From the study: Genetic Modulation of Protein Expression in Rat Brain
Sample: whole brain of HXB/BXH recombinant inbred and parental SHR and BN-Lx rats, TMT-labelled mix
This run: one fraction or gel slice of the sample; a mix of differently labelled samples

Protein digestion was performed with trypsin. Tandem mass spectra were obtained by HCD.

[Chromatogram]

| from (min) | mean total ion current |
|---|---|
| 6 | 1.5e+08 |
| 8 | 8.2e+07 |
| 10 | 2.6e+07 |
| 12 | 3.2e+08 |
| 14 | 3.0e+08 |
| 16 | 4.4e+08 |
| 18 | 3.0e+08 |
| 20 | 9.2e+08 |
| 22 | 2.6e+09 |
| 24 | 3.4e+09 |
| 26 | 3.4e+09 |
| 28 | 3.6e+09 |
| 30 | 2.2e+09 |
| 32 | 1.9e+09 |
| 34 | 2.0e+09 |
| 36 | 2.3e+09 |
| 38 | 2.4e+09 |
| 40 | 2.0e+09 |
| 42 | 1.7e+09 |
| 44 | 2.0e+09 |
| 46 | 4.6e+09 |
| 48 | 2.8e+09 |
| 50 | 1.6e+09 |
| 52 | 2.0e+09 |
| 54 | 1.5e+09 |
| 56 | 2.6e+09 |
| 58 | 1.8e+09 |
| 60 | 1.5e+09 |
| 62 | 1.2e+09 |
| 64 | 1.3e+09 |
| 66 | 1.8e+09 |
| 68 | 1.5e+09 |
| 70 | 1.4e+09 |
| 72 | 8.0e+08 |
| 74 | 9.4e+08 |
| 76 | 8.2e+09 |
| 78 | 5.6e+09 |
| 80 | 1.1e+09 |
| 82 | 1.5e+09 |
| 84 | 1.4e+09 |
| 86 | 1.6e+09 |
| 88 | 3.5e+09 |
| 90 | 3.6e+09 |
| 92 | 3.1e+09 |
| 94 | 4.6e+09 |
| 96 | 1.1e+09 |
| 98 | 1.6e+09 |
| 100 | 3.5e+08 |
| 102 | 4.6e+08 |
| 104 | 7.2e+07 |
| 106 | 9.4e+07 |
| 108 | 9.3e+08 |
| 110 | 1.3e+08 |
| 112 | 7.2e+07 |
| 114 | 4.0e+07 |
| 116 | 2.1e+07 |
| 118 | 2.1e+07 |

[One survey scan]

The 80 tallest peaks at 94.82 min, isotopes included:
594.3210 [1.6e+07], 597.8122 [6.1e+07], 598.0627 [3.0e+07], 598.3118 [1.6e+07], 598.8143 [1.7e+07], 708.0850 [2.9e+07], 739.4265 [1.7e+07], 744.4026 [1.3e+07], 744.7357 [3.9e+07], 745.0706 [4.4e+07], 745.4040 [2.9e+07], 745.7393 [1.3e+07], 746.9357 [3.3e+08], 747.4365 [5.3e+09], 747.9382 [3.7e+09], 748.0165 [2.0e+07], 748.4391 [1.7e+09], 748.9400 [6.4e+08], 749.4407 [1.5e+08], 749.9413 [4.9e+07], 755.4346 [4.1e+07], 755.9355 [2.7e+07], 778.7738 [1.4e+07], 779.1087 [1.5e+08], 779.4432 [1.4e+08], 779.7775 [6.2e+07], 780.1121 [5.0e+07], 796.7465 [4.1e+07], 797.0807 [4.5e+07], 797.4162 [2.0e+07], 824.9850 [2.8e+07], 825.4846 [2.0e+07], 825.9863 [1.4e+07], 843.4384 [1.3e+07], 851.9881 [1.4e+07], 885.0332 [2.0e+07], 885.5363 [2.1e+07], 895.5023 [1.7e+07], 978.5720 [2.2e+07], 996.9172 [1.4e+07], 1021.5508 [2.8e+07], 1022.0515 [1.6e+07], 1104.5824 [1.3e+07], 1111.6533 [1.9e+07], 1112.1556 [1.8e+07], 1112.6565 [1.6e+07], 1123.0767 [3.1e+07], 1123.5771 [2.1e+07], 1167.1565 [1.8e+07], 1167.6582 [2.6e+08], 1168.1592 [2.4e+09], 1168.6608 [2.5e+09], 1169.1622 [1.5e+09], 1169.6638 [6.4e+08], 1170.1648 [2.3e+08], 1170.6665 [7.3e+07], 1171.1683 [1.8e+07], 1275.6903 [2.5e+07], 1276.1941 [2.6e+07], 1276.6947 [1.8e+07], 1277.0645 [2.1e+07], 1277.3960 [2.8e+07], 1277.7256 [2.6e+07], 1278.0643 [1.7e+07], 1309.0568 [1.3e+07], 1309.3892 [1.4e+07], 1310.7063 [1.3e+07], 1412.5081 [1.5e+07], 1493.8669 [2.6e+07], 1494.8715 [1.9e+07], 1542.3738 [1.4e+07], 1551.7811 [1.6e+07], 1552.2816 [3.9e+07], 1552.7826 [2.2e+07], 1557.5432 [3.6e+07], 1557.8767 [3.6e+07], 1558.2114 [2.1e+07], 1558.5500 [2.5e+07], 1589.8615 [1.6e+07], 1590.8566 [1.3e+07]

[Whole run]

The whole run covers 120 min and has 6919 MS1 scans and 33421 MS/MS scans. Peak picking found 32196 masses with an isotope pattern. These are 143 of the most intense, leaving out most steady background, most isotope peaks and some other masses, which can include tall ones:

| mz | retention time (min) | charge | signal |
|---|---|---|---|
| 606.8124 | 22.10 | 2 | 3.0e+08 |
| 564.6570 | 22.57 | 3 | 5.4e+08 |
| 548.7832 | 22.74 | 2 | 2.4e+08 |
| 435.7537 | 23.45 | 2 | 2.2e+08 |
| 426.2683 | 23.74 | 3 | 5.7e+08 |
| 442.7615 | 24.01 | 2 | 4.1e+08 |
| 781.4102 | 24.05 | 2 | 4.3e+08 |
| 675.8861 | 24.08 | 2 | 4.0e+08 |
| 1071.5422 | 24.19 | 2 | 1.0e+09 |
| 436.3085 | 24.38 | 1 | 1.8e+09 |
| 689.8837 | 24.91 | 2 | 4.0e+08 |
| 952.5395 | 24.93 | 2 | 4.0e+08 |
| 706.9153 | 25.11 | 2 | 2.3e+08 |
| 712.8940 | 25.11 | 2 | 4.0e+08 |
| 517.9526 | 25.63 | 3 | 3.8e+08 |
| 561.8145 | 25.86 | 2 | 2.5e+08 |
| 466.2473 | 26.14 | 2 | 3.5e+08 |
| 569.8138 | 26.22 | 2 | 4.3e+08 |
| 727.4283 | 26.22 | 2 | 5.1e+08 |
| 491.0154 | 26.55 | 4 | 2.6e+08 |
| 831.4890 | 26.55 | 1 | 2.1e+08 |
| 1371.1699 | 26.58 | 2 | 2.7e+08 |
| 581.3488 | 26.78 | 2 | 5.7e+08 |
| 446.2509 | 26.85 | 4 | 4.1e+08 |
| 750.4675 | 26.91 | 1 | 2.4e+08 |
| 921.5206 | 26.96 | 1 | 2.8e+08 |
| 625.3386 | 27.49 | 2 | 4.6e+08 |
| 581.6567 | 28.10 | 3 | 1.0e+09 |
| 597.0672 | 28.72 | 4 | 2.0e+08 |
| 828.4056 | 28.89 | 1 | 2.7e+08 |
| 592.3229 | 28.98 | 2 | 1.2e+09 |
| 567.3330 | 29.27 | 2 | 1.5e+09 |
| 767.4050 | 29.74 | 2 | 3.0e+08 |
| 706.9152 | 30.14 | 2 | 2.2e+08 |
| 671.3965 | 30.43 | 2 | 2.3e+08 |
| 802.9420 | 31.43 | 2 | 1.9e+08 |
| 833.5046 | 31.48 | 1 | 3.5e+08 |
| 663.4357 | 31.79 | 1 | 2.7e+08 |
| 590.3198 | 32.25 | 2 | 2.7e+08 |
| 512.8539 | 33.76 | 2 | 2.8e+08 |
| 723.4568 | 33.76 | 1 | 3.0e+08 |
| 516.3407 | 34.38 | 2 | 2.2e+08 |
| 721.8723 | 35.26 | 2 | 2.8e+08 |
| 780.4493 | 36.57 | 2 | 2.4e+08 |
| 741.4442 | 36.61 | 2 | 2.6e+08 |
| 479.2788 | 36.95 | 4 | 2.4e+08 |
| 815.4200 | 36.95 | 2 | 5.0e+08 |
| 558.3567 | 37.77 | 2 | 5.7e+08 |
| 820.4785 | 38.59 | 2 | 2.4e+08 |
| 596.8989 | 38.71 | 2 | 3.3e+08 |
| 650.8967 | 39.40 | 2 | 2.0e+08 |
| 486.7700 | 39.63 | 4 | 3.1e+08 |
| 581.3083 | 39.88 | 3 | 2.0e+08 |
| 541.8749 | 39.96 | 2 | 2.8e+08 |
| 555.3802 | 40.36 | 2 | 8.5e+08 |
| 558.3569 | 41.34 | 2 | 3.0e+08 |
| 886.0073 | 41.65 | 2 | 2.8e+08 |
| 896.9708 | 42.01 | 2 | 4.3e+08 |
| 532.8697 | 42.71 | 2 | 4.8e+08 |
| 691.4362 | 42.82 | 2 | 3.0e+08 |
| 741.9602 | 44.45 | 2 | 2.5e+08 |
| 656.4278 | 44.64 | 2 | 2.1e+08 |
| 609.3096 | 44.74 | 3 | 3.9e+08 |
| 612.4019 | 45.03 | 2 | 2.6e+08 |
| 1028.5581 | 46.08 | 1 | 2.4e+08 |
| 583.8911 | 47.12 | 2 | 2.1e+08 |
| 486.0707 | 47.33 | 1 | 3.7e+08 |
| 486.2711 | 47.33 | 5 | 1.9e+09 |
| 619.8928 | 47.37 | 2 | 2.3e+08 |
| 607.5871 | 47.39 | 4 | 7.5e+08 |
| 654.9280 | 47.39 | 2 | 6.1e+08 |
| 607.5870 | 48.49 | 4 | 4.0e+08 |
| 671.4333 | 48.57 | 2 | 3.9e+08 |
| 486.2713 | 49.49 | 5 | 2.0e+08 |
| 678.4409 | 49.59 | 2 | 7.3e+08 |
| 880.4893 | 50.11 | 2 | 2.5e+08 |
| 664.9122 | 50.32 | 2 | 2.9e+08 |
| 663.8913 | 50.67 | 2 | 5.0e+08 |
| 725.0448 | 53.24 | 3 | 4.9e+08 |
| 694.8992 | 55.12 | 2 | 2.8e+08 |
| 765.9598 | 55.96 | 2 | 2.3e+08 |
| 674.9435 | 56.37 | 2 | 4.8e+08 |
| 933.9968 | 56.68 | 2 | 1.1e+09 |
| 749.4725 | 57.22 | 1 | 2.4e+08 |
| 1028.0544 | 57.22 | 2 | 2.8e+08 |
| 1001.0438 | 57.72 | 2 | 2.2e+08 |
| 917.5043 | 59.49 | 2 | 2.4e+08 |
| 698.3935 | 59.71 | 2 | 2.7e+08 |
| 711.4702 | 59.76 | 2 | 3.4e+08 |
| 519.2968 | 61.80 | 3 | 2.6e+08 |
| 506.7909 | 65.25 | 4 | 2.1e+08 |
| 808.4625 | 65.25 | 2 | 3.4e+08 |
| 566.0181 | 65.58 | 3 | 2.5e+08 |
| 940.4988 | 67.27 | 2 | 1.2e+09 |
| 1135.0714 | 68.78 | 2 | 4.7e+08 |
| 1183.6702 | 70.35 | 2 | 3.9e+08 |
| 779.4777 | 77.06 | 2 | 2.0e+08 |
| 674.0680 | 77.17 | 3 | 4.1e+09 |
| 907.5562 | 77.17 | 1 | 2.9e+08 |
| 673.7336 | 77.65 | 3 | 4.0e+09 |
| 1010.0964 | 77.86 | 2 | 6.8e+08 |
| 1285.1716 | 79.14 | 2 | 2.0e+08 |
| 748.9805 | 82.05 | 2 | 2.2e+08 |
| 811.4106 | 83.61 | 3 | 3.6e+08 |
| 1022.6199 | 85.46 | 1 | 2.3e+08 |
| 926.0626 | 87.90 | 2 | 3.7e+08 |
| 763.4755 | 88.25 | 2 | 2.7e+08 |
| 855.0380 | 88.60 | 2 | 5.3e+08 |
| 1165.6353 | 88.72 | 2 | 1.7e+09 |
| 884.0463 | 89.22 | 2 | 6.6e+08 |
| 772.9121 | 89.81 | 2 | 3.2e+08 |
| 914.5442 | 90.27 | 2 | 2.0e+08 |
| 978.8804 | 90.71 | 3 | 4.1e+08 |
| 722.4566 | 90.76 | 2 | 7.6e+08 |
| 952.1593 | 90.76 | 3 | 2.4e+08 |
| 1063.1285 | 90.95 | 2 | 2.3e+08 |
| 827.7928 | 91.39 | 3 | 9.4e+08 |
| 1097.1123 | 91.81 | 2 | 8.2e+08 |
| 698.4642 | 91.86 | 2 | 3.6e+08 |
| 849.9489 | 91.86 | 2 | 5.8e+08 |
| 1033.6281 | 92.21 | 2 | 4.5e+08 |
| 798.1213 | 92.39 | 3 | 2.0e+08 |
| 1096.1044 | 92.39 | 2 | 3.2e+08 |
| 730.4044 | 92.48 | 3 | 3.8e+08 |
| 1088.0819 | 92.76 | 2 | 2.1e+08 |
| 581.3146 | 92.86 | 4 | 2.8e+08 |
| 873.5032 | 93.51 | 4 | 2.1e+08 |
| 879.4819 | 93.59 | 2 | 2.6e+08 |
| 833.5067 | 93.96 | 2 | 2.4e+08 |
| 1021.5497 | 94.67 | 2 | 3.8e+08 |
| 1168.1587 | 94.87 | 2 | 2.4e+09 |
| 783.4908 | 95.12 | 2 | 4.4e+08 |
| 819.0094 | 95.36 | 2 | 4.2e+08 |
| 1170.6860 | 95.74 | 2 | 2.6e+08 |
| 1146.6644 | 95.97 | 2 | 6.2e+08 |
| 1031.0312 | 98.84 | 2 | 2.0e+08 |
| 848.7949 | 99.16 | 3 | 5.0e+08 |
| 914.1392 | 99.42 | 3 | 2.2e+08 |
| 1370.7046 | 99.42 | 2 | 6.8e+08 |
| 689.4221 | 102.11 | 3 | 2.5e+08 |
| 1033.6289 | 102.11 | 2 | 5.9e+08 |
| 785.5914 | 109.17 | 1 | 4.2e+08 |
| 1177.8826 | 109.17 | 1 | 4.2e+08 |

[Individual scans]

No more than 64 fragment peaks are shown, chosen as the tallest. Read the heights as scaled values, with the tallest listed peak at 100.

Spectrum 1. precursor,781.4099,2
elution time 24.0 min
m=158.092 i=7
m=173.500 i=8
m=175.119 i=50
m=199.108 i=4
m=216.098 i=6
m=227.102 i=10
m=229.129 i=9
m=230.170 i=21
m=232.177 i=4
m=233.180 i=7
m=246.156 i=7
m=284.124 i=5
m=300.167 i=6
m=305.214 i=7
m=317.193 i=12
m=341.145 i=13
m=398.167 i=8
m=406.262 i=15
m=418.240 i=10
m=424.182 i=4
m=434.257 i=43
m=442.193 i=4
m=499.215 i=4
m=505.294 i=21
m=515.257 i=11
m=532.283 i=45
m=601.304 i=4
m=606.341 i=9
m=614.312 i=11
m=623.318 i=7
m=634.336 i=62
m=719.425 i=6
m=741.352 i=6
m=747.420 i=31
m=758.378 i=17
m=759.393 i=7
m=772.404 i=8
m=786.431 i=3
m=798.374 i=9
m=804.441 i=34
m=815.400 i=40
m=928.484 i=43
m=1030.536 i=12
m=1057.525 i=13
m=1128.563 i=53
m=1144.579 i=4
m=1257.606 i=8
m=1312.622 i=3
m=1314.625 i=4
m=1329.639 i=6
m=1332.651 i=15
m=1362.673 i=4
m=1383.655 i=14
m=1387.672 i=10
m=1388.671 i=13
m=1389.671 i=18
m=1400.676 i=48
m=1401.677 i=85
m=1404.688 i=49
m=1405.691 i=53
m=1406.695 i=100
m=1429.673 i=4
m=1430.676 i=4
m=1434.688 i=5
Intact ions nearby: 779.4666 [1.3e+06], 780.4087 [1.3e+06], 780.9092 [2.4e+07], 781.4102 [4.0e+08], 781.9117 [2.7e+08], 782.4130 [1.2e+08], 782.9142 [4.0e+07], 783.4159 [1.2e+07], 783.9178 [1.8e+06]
Fragment annotation: 175.119 [y1] | 246.156 [y2] | 317.193 [y3] | 418.240 [y4] | 532.283 [y5] | 758.378 [y7] | 815.400 [y8] | 928.484 [y9] | 1057.525 [y10] | 1128.563 [y11] | 434.257 [b1] | 505.294 [b2] | 634.336 [b3] | 747.420 [b4] | 804.441 [b5] | 1030.536 [b7] | 1144.579 [b8] | 158.092 [y1-NH3] | 229.129 [y2-NH3] | 300.167 [y3-NH3] | 515.257 [y5-NH3] | 741.352 [y7-NH3] | 798.374 [y8-NH3] | 786.431 [b5-H2O] | 406.262 [a1] | 606.341 [a3] | 719.425 [a4] | 772.404 [p-H2O++] | 199.108 [internal PE-CO] | 216.098 [internal NT] | 227.102 [internal PE] | 284.124 [internal GPE] | 341.145 [internal PEN] | 398.167 [internal GPEN] | 442.193 [internal PENT] | 305.214 [intact tag]
Best match: (+304.21)-EAELGPENTAAR
ID confidence: very strong
Other contenders: none in contention
From: Microtubule-associated protein 1A (Map1a, P34926)

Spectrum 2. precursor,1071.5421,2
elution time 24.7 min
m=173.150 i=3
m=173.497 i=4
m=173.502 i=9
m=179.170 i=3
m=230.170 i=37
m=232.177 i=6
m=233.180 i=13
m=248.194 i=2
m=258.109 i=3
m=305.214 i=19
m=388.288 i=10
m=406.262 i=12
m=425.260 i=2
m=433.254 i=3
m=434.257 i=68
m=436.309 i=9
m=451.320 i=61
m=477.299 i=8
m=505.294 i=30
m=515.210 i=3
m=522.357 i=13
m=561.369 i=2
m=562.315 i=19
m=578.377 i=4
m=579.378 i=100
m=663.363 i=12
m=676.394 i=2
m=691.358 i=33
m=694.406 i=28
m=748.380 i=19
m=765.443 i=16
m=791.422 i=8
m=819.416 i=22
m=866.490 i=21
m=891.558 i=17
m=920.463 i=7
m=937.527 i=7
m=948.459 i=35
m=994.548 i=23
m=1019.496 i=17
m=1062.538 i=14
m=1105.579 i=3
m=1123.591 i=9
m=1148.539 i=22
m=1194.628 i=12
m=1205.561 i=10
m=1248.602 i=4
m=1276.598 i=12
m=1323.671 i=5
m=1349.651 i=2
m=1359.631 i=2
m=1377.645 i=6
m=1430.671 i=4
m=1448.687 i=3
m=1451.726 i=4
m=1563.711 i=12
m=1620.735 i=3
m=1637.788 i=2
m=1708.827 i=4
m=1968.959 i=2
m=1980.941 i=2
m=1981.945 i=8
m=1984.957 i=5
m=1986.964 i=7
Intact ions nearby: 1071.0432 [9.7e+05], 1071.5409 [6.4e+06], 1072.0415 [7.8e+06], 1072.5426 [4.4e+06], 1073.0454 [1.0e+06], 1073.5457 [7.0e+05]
Fragment annotation: 451.320 [y1] | 522.357 [y2] | 579.378 [y3] | 694.406 [y4] | 765.443 [y5] | 866.490 [y6] | 937.527 [y7] | 994.548 [y8] | 1123.591 [y9] | 1194.628 [y10] | 1323.671 [y11] | 1451.726 [y13] | 1637.788 [y15] | 1708.827 [y16] | 434.257 [b1] | 505.294 [b2] | 562.315 [b3] | 691.358 [b4] | 748.380 [b5] | 819.416 [b6] | 948.459 [b7] | 1019.496 [b8] | 1148.539 [b9] | 1205.561 [b10] | 1276.598 [b11] | 1377.645 [b12] | 1448.687 [b13] | 1563.711 [b14] | 1620.735 [b15] | 561.369 [y3-H2O] | 676.394 [y4-H2O] | 1105.579 [y9-H2O] | 1359.631 [b12-H2O] | 1430.671 [b13-H2O] | 406.262 [a1] | 477.299 [a2] | 663.363 [a4] | 791.422 [a6] | 920.463 [a7] | 1248.602 [a11] | 1349.651 [a12] | 1062.538 [p-H2O++] | 258.109 [internal AGE] | 305.214 [intact tag]
Best match: (+304.21)-EAGEGAEAEGATADGAK(+304.21)
ID confidence: very strong
Other contenders: none in contention
From: Myristoylated alanine-rich C-kinase substrate (Marcks, P30009)

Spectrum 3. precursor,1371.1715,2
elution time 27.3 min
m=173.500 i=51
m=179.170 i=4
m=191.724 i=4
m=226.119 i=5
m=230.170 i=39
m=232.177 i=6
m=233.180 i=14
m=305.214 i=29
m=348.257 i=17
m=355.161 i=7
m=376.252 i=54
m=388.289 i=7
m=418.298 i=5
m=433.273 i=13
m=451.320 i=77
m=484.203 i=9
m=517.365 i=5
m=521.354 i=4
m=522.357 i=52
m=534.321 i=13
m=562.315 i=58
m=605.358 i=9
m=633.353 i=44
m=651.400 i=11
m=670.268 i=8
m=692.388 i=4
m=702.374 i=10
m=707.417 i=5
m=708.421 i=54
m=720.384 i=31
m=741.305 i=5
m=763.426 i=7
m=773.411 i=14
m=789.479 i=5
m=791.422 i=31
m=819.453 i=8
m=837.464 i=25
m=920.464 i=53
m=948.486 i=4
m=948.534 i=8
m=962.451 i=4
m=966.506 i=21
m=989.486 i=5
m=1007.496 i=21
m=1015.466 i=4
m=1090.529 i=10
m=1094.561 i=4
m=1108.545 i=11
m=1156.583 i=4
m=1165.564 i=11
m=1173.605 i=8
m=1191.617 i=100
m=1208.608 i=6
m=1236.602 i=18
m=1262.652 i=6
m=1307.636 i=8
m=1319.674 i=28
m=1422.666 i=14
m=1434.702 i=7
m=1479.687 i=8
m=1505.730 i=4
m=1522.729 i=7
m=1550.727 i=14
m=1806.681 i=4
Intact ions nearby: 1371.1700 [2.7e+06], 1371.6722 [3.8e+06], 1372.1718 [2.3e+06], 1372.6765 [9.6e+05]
Fragment annotation: 451.320 [y1] | 522.357 [y2] | 651.400 [y3] | 708.421 [y4] | 837.464 [y5] | 966.506 [y6] | 1094.561 [y7] | 1191.617 [y8] | 1262.652 [y9] | 1319.674 [y10] | 1434.702 [y11] | 1505.730 [y12] | 376.252 [b1] | 433.273 [b2] | 562.315 [b3] | 633.353 [b4] | 720.384 [b5] | 791.422 [b6] | 920.464 [b7] | 1007.496 [b8] | 1108.545 [b9] | 1165.564 [b10] | 1236.602 [b11] | 1307.636 [b12] | 1422.666 [b13] | 1479.687 [b14] | 1550.727 [b15] | 819.453 [y5-H2O] | 1173.605 [y8-H2O] | 702.374 [b5-H2O] | 773.411 [b6-H2O] | 989.486 [b8-H2O] | 348.257 [a1] | 534.321 [a3] | 605.358 [a4] | 692.388 [a5] | 763.426 [a6] | 1208.608 [a11] | 1522.729 [a15] | 226.119 [internal PQ] | 355.161 [internal PQE] | 484.203 [internal PQEE] | 670.268 [internal PQEEGE] | 305.214 [intact tag]
Best match: (+304.21)-AGEASAESTGAADGAPQEEGEAK(+304.21)
ID confidence: very strong
Other contenders: none in contention
From: Brain acid soluble protein 1 (Basp1, Q05175)

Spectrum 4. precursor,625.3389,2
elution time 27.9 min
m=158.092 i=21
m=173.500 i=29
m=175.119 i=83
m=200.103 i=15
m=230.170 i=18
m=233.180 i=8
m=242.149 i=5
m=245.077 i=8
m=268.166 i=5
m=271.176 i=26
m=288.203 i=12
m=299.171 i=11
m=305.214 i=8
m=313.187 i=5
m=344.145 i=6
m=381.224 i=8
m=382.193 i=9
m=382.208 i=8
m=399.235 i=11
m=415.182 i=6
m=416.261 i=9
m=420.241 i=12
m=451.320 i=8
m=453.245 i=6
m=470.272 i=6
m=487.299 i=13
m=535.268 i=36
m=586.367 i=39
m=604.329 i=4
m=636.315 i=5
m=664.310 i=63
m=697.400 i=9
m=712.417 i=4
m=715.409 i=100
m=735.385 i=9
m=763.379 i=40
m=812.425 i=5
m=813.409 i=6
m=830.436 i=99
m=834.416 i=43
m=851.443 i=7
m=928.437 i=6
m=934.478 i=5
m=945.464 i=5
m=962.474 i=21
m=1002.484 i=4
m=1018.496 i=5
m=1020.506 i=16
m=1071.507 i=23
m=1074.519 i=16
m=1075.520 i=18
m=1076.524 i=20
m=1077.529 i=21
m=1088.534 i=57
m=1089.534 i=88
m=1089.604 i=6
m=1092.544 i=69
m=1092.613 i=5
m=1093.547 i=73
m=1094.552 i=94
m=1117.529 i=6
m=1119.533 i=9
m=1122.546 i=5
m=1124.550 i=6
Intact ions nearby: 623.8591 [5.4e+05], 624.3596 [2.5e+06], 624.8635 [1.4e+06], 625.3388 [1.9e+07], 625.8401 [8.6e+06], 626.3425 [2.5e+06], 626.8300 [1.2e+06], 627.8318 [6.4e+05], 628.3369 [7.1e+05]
Fragment annotation: 175.119 [y1] | 288.203 [y2] | 416.261 [y3] | 487.299 [y4] | 586.367 [y5] | 715.409 [y6] | 830.436 [y7] | 420.241 [b1] | 535.268 [b2] | 664.310 [b3] | 763.379 [b4] | 834.416 [b5] | 962.474 [b6] | 158.092 [y1-NH3] | 271.176 [y2-NH3] | 399.235 [y3-NH3] | 470.272 [y4-NH3] | 697.400 [y6-H2O] | 812.425 [y7-H2O] | 813.409 [y7-NH3] | 636.315 [a3] | 735.385 [a4] | 934.478 [a6] | 200.103 [internal AQ] | 242.149 [internal QL] | 245.077 [internal DE] | 299.171 [internal VAQ] | 313.187 [internal AQL] | 344.145 [internal DEV] | 415.182 [internal DEVA] | 305.214 [intact tag]
Best match: (+304.21)-DDEVAQLR
ID confidence: very strong
Other contenders: none in contention
From: L-lactate dehydrogenase B chain (Ldhb, P42123)

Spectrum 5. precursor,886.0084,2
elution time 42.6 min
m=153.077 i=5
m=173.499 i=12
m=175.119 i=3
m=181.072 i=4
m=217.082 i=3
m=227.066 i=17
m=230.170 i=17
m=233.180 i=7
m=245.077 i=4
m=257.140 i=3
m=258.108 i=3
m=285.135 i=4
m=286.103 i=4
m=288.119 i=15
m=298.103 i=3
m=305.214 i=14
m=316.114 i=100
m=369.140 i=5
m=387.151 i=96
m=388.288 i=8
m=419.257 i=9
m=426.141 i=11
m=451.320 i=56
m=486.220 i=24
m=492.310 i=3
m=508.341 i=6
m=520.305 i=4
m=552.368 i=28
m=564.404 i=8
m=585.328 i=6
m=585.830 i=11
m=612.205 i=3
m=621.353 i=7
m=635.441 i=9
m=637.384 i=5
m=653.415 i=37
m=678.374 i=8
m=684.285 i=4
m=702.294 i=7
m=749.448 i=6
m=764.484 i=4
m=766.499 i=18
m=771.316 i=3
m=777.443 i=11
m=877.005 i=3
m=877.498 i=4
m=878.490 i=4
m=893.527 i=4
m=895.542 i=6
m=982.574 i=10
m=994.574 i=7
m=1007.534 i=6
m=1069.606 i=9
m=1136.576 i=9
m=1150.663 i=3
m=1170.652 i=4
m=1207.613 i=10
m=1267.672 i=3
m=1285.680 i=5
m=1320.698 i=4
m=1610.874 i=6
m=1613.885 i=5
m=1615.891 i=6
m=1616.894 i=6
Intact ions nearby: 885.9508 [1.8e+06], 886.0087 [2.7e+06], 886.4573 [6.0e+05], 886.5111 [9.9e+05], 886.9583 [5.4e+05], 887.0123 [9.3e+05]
Fragment annotation: 451.320 [y1] | 564.404 [y2] | 635.441 [y3] | 764.484 [y4] | 893.527 [y5] | 994.574 [y6] | 1150.663 [y8] | 419.257 [b1] | 520.305 [b2] | 621.353 [b3] | 678.374 [b4] | 777.443 [b5] | 878.490 [b6] | 1007.534 [b7] | 1136.576 [b8] | 1207.613 [b9] | 1320.698 [b10] | 492.310 [a2] | 749.448 [a5] | 877.005 [p-H2O++] | 877.498 [p-NH3++] | 305.214 [intact tag]
Best match: (+304.21)-NTTGVTEEALK(+304.21)
ID confidence: very strong
Other contenders: none in contention
From: Spectrin alpha chain, non-erythrocytic 1 (Sptan1, P16086)

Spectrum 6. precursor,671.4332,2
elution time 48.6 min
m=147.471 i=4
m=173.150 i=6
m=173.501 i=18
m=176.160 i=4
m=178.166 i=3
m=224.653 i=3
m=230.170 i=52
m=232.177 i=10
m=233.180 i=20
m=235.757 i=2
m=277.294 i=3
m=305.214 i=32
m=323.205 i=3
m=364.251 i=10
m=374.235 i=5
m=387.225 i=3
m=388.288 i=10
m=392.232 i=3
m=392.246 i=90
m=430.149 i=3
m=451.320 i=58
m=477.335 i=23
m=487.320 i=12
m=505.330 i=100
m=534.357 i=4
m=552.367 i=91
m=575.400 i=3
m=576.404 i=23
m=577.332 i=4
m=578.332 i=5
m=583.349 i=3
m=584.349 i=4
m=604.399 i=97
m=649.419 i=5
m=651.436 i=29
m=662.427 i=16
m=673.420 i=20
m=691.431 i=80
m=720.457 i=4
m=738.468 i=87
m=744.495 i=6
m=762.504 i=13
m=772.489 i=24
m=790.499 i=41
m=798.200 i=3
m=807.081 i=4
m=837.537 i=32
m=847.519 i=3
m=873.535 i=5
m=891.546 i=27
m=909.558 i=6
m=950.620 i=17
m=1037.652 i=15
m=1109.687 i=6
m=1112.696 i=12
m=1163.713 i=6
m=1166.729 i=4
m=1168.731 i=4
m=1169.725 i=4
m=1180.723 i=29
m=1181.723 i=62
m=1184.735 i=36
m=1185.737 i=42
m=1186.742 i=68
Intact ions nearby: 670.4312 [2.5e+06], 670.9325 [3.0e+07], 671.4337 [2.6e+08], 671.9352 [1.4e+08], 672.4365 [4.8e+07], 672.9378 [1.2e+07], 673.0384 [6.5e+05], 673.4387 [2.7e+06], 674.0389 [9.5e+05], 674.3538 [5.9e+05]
Fragment annotation: 451.320 [y1] | 552.367 [y2] | 651.436 [y3] | 738.468 [y4] | 837.537 [y5] | 950.620 [y6] | 392.246 [b1] | 505.330 [b2] | 604.399 [b3] | 691.431 [b4] | 790.499 [b5] | 891.546 [b6] | 534.357 [y2-H2O] | 720.457 [y4-H2O] | 487.320 [b2-H2O] | 673.420 [b4-H2O] | 772.489 [b5-H2O] | 873.535 [b6-H2O] | 364.251 [a1] | 477.335 [a2] | 576.404 [a3] | 762.504 [a5] | 662.427 [p-H2O++] | 387.225 [internal VSVT] | 305.214 [intact tag]
Best match: (+304.21)-SLVSVTK(+304.21)
ID confidence: very strong
Other contenders: none in contention
From: Heat shock protein HSP 90-beta (Hsp90ab1, P34058)

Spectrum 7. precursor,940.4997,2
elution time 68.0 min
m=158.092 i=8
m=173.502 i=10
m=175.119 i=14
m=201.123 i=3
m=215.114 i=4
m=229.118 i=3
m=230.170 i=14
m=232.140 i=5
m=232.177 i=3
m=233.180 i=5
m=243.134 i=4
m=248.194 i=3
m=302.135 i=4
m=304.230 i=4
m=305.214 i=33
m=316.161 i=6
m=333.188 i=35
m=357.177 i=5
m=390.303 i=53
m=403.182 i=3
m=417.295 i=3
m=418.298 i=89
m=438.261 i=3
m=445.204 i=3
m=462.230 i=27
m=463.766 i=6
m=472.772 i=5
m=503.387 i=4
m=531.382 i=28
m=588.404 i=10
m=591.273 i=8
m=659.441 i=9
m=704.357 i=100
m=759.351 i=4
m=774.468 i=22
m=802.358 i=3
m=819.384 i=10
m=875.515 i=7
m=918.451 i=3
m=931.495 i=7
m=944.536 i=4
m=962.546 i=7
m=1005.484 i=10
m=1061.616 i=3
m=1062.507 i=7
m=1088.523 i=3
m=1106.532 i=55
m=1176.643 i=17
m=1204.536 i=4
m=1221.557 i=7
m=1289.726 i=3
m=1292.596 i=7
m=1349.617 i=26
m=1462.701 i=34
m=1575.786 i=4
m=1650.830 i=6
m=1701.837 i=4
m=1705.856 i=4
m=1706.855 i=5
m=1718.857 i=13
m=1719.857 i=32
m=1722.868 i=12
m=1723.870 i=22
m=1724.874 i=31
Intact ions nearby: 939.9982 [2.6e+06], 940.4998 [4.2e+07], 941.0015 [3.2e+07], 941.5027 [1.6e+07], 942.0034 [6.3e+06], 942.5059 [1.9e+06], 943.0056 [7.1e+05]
Fragment annotation: 175.119 [y1] | 232.140 [y2] | 333.188 [y3] | 462.230 [y4] | 591.273 [y5] | 704.357 [y6] | 819.384 [y7] | 918.451 [y8] | 1005.484 [y9] | 1106.532 [y10] | 1221.557 [y11] | 1292.596 [y12] | 1349.617 [y13] | 1462.701 [y14] | 418.298 [b1] | 531.382 [b2] | 588.404 [b3] | 659.441 [b4] | 774.468 [b5] | 875.515 [b6] | 962.546 [b7] | 1061.616 [b8] | 1176.643 [b9] | 1289.726 [b10] | 158.092 [y1-NH3] | 215.114 [y2-NH3] | 316.161 [y3-NH3] | 445.204 [y4-NH3] | 802.358 [y7-NH3] | 1088.523 [y10-H2O] | 1204.536 [y11-NH3] | 944.536 [b7-H2O] | 390.303 [a1] | 503.387 [a2] | 931.495 [p-H2O++] | 201.123 [internal DL-CO] | 229.118 [internal DL] | 243.134 [internal LE] | 302.135 [internal SVD] | 357.177 [internal LGAD] | 403.182 [internal DTSV] | 305.214 [intact tag]
Best match: (+304.21)-ILGADTSVDLEETGR
ID confidence: very strong
Other contenders: none in contention
From: ATP synthase F(1) complex subunit alpha, mitochondrial (Atp5f1a, P15999)

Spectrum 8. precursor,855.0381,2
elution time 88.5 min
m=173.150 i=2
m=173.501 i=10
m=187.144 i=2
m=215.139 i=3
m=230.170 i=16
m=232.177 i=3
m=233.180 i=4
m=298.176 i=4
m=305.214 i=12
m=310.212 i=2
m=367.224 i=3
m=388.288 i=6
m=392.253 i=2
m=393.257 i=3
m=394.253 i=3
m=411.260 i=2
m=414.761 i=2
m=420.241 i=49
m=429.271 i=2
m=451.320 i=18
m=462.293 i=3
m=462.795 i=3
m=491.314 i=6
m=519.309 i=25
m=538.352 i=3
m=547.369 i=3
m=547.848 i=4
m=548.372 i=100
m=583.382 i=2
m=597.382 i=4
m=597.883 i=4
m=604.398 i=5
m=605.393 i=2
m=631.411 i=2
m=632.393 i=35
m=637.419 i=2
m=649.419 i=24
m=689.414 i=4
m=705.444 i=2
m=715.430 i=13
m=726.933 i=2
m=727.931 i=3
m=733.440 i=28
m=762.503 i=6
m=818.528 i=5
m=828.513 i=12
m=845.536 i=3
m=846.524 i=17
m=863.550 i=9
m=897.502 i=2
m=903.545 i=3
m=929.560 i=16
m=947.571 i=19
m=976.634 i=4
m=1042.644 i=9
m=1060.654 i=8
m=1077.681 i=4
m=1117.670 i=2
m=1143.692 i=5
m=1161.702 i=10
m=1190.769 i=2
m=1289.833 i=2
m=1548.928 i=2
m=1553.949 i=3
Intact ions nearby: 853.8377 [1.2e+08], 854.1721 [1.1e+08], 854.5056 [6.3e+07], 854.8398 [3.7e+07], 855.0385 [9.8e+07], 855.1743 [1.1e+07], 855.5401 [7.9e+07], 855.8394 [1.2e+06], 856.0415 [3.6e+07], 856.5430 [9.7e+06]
Fragment annotation: 451.320 [y1] | 548.372 [y2] | 649.419 [y3] | 762.503 [y4] | 863.550 [y5] | 976.634 [y6] | 1077.681 [y7] | 1190.769 [y8] | 1289.833 [y9] | 420.241 [b1] | 519.309 [b2] | 632.393 [b3] | 733.440 [b4] | 846.524 [b5] | 947.571 [b6] | 1060.654 [b7] | 1161.702 [b8] | 631.411 [y3-H2O] | 845.536 [y5-H2O] | 715.430 [b4-H2O] | 828.513 [b5-H2O] | 929.560 [b6-H2O] | 1042.644 [b7-H2O] | 1143.692 [b8-H2O] | 491.314 [a2] | 604.398 [a3] | 705.444 [a4] | 818.528 [a5] | 187.144 [internal LT-CO] | 215.139 [internal LT] | 429.271 [internal LTIT] | 305.214 [intact tag]
Best match: (+304.21)-DVLTITLTPK(+304.21)
ID confidence: very strong
Other contenders: none in contention
From: LOC367586 protein (LOC367586, Q5M7V3) (or a close relative)

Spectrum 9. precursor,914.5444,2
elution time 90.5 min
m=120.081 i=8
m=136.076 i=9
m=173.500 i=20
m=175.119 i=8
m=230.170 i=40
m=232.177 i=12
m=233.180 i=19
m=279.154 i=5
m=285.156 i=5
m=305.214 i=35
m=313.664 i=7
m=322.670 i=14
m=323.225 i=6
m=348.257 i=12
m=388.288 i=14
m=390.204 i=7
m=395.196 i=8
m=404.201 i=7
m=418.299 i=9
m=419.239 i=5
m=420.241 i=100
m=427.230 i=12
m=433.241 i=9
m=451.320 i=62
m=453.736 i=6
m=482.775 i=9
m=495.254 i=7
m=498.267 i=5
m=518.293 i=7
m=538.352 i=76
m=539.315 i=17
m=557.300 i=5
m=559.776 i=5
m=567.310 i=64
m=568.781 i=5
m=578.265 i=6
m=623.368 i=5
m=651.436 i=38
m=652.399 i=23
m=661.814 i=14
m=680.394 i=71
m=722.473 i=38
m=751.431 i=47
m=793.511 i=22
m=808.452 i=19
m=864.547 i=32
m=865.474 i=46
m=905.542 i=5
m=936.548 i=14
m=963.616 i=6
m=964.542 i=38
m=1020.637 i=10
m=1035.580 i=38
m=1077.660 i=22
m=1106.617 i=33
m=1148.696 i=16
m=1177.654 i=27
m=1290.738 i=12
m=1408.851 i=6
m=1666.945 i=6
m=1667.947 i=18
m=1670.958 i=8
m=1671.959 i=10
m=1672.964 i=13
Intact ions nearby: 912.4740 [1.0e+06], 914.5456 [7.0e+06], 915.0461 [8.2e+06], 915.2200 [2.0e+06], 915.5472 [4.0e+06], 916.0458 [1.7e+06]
Fragment annotation: 451.320 [y1] | 538.352 [y2] | 651.436 [y3] | 722.473 [y4] | 793.511 [y5] | 864.547 [y6] | 963.616 [y7] | 1020.637 [y8] | 1077.660 [y9] | 1148.696 [y10] | 1408.851 [y12] | 420.241 [b1] | 567.310 [b2] | 680.394 [b3] | 751.431 [b4] | 808.452 [b5] | 865.474 [b6] | 964.542 [b7] | 1035.580 [b8] | 1106.617 [b9] | 1177.654 [b10] | 1290.738 [b11] | 539.315 [a2] | 652.399 [a3] | 936.548 [a7] | 905.542 [p-H2O++] | 285.156 [internal AGGV] | 120.081 [immonium F] | 305.214 [intact tag]
Best match: (+304.21)-DFLAGGVAAAISK(+304.21)
ID confidence: very strong
Other contenders: none in contention
From: ADP/ATP translocase 2 (Slc25a5, Q09073)

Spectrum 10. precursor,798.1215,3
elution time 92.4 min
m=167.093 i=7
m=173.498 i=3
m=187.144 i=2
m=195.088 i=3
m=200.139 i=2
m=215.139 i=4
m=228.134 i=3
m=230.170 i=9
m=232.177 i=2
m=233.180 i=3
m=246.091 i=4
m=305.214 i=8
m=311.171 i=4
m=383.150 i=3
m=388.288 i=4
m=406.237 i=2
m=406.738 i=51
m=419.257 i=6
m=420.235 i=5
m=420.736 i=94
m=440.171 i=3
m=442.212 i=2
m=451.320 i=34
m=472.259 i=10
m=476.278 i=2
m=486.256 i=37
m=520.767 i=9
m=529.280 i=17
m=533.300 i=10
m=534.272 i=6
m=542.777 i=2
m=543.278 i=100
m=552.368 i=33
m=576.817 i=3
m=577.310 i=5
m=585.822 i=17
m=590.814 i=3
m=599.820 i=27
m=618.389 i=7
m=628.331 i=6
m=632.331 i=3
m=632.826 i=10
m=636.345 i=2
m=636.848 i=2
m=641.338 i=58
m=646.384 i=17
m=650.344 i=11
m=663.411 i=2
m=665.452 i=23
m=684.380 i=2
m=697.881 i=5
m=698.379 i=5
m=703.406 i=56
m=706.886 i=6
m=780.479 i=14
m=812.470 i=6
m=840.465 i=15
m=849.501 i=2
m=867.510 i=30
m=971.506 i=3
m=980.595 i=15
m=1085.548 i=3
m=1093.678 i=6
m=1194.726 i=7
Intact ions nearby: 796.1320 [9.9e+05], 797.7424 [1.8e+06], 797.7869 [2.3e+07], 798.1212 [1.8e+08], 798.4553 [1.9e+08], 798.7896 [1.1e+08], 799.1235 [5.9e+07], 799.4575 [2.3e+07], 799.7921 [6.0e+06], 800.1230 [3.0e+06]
Fragment annotation: 451.320 [y1] | 552.368 [y2] | 665.452 [y3] | 780.479 [y4] | 867.510 [y5] | 980.595 [y6] | 1093.678 [y7] | 1194.726 [y8] | 419.257 [b1] | 476.278 [b2] | 533.300 [b3] | 646.384 [b4] | 703.406 [b5] | 840.465 [b6] | 420.736 [b6++] | 971.506 [b7] | 486.256 [b7++] | 1085.548 [b8] | 543.278 [b8++] | 599.820 [b9++] | 650.344 [b10++] | 706.886 [b11++] | 849.501 [y5-H2O] | 534.272 [b8-H2O++] | 590.814 [b9-H2O++] | 641.338 [b10-H2O++] | 697.881 [b11-H2O++] | 698.379 [b11-NH3++] | 618.389 [a4] | 812.470 [a6] | 167.093 [internal GH-CO] | 187.144 [internal IT-CO] | 195.088 [internal GH] | 200.139 [internal NI-CO] | 215.139 [internal IT] | 228.134 [internal NI] | 246.091 [internal MN] | 383.150 [internal HMN] | 440.171 [internal GHMN] | 305.214 [intact tag]
Best match: (+304.21)-NGGLGHMNITLLSDLTK(+304.21)
ID confidence: very strong
Other contenders: none in contention
From: Thioredoxin-dependent peroxide reductase, mitochondrial (Prdx3, Q9Z0V6)

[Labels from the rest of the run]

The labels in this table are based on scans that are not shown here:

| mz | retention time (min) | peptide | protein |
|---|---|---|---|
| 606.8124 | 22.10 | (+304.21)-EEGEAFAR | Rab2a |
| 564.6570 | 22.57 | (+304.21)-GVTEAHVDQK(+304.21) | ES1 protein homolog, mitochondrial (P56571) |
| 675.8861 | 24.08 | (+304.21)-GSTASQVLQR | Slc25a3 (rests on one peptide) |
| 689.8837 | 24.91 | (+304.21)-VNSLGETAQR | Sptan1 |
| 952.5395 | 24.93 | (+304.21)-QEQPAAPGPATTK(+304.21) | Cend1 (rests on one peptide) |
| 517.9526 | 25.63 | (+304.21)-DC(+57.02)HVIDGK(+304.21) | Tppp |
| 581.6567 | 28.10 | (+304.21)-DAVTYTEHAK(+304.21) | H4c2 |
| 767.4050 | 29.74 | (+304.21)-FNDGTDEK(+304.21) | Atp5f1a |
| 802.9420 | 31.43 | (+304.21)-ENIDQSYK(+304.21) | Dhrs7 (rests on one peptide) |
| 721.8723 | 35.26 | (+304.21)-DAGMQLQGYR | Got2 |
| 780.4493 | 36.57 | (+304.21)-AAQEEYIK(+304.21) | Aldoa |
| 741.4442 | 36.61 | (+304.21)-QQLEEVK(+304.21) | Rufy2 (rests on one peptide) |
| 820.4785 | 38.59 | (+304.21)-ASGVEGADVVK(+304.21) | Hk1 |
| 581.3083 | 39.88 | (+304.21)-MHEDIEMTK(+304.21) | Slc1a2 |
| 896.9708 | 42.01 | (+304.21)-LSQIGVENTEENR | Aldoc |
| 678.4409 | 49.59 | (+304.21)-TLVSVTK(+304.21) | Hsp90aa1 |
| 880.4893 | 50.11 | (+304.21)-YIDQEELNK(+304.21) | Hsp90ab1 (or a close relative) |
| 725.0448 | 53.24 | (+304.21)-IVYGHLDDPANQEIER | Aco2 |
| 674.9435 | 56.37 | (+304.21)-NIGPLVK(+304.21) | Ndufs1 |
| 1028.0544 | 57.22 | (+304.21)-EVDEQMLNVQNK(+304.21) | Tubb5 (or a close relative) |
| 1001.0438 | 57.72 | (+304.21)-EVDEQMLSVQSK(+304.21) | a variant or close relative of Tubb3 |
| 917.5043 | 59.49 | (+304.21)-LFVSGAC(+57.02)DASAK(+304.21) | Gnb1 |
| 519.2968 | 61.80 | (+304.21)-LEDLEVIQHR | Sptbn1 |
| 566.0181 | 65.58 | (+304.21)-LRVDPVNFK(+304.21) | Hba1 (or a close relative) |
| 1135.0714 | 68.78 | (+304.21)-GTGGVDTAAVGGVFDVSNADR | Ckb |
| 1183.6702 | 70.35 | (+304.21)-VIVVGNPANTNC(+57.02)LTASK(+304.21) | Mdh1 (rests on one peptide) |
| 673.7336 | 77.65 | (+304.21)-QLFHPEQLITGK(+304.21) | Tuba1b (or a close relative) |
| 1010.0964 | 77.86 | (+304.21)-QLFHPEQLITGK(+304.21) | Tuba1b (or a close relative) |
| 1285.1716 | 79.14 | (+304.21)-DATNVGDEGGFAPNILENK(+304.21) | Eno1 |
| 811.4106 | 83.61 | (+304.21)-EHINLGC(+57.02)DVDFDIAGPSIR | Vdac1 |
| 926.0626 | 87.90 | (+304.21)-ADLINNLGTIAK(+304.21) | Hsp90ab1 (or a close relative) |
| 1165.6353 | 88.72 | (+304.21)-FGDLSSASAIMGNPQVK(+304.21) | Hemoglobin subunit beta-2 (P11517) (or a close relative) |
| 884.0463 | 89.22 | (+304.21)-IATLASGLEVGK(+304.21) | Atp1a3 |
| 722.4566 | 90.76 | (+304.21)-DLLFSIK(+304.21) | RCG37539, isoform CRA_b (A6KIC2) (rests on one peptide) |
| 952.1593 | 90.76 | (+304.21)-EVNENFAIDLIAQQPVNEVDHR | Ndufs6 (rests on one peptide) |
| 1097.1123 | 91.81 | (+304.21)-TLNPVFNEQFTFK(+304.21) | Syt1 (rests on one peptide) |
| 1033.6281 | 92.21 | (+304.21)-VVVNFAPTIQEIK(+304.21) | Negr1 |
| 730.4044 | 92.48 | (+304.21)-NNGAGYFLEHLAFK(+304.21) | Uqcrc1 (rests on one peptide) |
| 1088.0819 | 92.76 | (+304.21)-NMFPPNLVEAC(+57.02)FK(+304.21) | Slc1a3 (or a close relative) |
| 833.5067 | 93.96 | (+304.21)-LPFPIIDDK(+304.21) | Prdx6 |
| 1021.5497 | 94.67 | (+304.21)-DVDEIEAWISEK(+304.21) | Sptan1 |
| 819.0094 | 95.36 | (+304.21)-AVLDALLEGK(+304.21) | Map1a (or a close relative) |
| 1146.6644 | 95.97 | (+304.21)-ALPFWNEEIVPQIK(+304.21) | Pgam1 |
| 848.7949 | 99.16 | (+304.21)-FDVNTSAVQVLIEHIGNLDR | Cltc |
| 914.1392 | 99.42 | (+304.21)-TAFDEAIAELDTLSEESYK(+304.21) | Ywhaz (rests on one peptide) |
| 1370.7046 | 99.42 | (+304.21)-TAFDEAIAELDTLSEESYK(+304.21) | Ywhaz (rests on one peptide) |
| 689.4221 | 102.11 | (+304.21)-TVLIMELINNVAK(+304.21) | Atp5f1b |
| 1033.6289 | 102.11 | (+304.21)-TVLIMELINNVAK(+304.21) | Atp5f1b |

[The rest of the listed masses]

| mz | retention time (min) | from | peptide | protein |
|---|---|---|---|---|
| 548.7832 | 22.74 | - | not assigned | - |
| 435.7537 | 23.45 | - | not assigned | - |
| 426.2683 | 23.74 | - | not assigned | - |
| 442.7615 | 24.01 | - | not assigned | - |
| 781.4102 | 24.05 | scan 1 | (+304.21)-EAELGPENTAAR | Map1a |
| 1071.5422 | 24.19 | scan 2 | (+304.21)-EAGEGAEAEGATADGAK(+304.21) | Marcks |
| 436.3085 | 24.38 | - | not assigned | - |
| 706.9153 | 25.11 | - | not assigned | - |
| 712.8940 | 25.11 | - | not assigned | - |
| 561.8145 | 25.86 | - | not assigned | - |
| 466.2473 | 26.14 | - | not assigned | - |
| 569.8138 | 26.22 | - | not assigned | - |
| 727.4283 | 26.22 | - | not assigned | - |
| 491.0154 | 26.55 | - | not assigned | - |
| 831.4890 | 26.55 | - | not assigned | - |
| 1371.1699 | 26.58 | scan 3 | (+304.21)-AGEASAESTGAADGAPQEEGEAK(+304.21) | Basp1 |
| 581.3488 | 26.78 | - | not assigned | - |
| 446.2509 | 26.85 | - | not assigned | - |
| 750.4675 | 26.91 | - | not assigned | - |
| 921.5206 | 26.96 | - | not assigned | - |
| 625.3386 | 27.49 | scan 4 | (+304.21)-DDEVAQLR | Ldhb |
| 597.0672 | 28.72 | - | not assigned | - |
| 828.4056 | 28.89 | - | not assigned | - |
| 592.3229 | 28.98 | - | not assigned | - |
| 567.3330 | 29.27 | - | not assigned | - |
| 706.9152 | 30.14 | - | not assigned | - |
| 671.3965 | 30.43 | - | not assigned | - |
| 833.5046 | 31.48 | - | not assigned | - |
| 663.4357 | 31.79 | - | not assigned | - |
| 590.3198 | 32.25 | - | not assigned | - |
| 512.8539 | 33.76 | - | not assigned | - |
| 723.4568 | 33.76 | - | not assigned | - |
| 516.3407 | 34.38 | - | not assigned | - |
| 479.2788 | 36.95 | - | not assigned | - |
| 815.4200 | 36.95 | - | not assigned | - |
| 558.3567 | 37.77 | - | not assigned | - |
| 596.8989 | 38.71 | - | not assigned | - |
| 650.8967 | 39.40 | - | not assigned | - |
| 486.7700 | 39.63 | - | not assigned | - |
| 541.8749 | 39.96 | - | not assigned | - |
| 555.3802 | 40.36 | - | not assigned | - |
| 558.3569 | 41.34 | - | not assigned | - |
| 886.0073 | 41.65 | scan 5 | (+304.21)-NTTGVTEEALK(+304.21) | Sptan1 |
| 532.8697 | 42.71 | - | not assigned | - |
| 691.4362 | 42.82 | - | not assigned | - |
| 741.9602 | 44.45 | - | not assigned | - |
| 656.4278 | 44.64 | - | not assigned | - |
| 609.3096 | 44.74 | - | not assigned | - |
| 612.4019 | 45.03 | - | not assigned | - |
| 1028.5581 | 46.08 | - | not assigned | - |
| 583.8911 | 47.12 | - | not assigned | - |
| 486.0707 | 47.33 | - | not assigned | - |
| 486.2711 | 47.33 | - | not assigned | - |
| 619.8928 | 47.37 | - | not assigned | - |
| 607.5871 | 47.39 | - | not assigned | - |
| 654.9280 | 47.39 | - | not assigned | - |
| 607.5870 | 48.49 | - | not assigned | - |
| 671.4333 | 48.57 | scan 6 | (+304.21)-SLVSVTK(+304.21) | Hsp90ab1 |
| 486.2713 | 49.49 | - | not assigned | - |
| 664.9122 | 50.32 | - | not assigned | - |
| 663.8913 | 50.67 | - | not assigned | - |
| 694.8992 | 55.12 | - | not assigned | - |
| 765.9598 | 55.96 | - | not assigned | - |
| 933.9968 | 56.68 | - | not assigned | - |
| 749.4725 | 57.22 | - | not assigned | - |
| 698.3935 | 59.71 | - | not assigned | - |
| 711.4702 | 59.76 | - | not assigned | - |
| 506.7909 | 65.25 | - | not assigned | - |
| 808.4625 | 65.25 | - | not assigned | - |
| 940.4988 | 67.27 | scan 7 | (+304.21)-ILGADTSVDLEETGR | Atp5f1a |
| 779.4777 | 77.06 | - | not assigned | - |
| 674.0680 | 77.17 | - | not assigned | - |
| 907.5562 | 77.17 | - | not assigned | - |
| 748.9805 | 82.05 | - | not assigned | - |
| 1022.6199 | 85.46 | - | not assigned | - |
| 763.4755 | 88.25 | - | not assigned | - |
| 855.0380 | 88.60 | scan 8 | (+304.21)-DVLTITLTPK(+304.21) | LOC367586 protein (Q5M7V3) (or a close relative) |
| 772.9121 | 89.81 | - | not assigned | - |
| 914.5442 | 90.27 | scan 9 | (+304.21)-DFLAGGVAAAISK(+304.21) | Slc25a5 |
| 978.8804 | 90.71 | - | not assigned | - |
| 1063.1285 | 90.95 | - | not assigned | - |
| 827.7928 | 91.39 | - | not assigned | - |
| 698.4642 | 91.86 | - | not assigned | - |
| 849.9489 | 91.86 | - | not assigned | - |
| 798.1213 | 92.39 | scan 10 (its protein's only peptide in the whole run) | (+304.21)-NGGLGHMNITLLSDLTK(+304.21) | Prdx3 (rests on one peptide) |
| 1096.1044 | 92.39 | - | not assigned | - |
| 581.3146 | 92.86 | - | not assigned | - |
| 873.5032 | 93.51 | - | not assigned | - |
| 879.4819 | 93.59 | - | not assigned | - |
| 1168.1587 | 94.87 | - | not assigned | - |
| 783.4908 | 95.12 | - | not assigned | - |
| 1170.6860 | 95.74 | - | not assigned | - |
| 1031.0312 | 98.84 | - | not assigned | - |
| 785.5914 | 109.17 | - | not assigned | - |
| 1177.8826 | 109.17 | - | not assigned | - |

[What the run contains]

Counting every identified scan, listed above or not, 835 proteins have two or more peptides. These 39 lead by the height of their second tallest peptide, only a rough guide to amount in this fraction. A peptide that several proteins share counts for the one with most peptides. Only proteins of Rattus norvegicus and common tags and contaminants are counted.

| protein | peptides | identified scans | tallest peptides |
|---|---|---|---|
| Microtubule-associated protein 1A (Map1a, P34926) | 12 | 34 | 4.3e+08 4.2e+08 4.6e+07 |
| Spectrin alpha chain, non-erythrocytic 1 (Sptan1, P16086) | 20 | 63 | 4.0e+08 3.8e+08 2.8e+08 |
| Heat shock protein HSP 90-beta (Hsp90ab1, P34058) | 7 | 29 | 3.9e+08 3.7e+08 2.5e+08 |
| ATP synthase F(1) complex subunit alpha, mitochondrial (Atp5f1a, P15999) | 9 | 47 | 1.2e+09 3.0e+08 2.4e+07 |
| Alpha-enolase (Eno1, P04764) | 5 | 20 | 2.0e+08 1.9e+08 1.5e+07 |
| Non-selective voltage-gated ion channel VDAC1 (Vdac1, Q9Z2L0) | 6 | 95 | 3.6e+08 1.8e+08 2.5e+07 |
| Clathrin heavy chain 1 (Cltc, P11442) | 12 | 49 | 5.0e+08 1.8e+08 7.3e+07 |
| Sodium/potassium-transporting ATPase subunit alpha-3 (Atp1a3, P06687) | 6 | 26 | 6.6e+08 1.8e+08 1.6e+08 |
| Heat shock protein HSP 90-alpha (Hsp90aa1, P82995) | 3 | 23 | 7.3e+08 1.7e+08 1.3e+08 |
| Spectrin beta chain (Sptbn1, A6JQC5) | 17 | 62 | 2.6e+08 1.3e+08 7.5e+07 |
| Dynamin-1 (Dnm1, P21575) | 13 | 49 | 1.3e+08 1.3e+08 1.1e+08 |
| Microtubule-associated protein 2 (Map2, P15146) | 18 | 44 | 1.9e+08 1.3e+08 8.7e+07 |
| Fructose-bisphosphate aldolase A (Aldoa, P05065) | 5 | 19 | 2.4e+08 1.3e+08 3.7e+07 |
| Myosin-10 (Myh10, Q9JLT0) | 14 | 32 | 1.8e+08 1.2e+08 3.7e+07 |
| 14-3-3 protein epsilon (Ywhae, P62260) | 7 | 82 | 5.3e+09 1.1e+08 2.9e+07 |
| Tubulin beta-3 chain (Tubb3, Q4QRB4) | 5 | 50 | 2.2e+08 1.1e+08 1.7e+07 |
| L-lactate dehydrogenase B chain (Ldhb, P42123) | 5 | 18 | 4.6e+08 1.1e+08 7.8e+06 |
| Guanine nucleotide-binding protein G(o) subunit alpha (Gnao1, P59215) | 6 | 16 | 4.6e+08 1.1e+08 2.4e+07 |
| Hemoglobin subunit alpha-1/2 (Hba1, P01946) | 5 | 14 | 2.5e+08 1.1e+08 6.0e+06 |
| Vesicle-fusing ATPase (Nsf, Q9QUL6) | 7 | 29 | 1.3e+08 1.0e+08 5.3e+07 |
| Carbonic anhydrase 2 (Ca2, P27139) | 3 | 14 | 1.5e+08 1.0e+08 1.1e+07 |
| ATP synthase F(1) complex catalytic subunit beta, mitochondrial (Atp5f1b, P10719) | 5 | 32 | 5.9e+08 9.6e+07 2.2e+07 |
| Neurofilament medium polypeptide (Nefm, P12839) | 10 | 29 | 1.5e+08 8.7e+07 4.8e+07 |
| Malate dehydrogenase, mitochondrial (Mdh2, P04636) | 3 | 13 | 1.0e+08 8.6e+07 3.4e+07 |
| Alpha-adducin (Add1, Q63028) | 4 | 7 | 1.2e+08 8.6e+07 1.1e+07 |
| Cytoplasmic dynein 1 heavy chain 1 (Dync1h1, P38650) | 21 | 44 | 1.1e+08 8.3e+07 3.2e+07 |
| Hexokinase-1 (Hk1, P05708) | 3 | 9 | 2.4e+08 8.3e+07 2.2e+06 |
| ADP/ATP translocase 2 (Slc25a5, Q09073) | 3 | 9 | 2.0e+08 7.6e+07 4.8e+06 |
| Excitatory amino acid transporter 1 (Slc1a3, P24942) | 3 | 21 | 2.1e+08 7.2e+07 1.2e+07 |
| Mitochondrial proton/calcium exchanger protein (Letm1, Q5XIN6) | 3 | 11 | 8.1e+07 7.0e+07 5.9e+07 |
| Albumin (Alb, P02770) | 10 | 21 | 1.6e+08 6.7e+07 5.9e+07 |
| Neurofilament light polypeptide (Nefl, P19527) | 6 | 19 | 1.3e+08 6.7e+07 4.2e+07 |
| Sodium/potassium-transporting ATPase subunit alpha-1 (Atp1a1, P06685) | 7 | 15 | 1.5e+08 6.5e+07 3.0e+07 |
| Peroxiredoxin-6 (Prdx6, O35244) | 3 | 6 | 2.4e+08 6.4e+07 6.1e+06 |
| Protein phosphatase 2 scaffold subunit A alpha (Ppp2r1a, A0ABK0M661) | 3 | 8 | 6.7e+07 6.2e+07 6.2e+07 |
| Pyruvate kinase PKM (Pkm, P11980) | 5 | 14 | 4.4e+08 6.1e+07 1.9e+07 |
| Inositol 1,4,5-trisphosphate-gated calcium channel ITPR1 (Itpr1, P29994) | 12 | 22 | 1.4e+08 5.9e+07 4.8e+07 |
| Aconitate hydratase, mitochondrial (Aco2, Q9ER34) | 5 | 18 | 4.9e+08 5.7e+07 5.4e+07 |
| Calcyclin-binding protein (Cacybp, Q6AYK6) | 2 | 7 | 7.1e+07 5.6e+07 |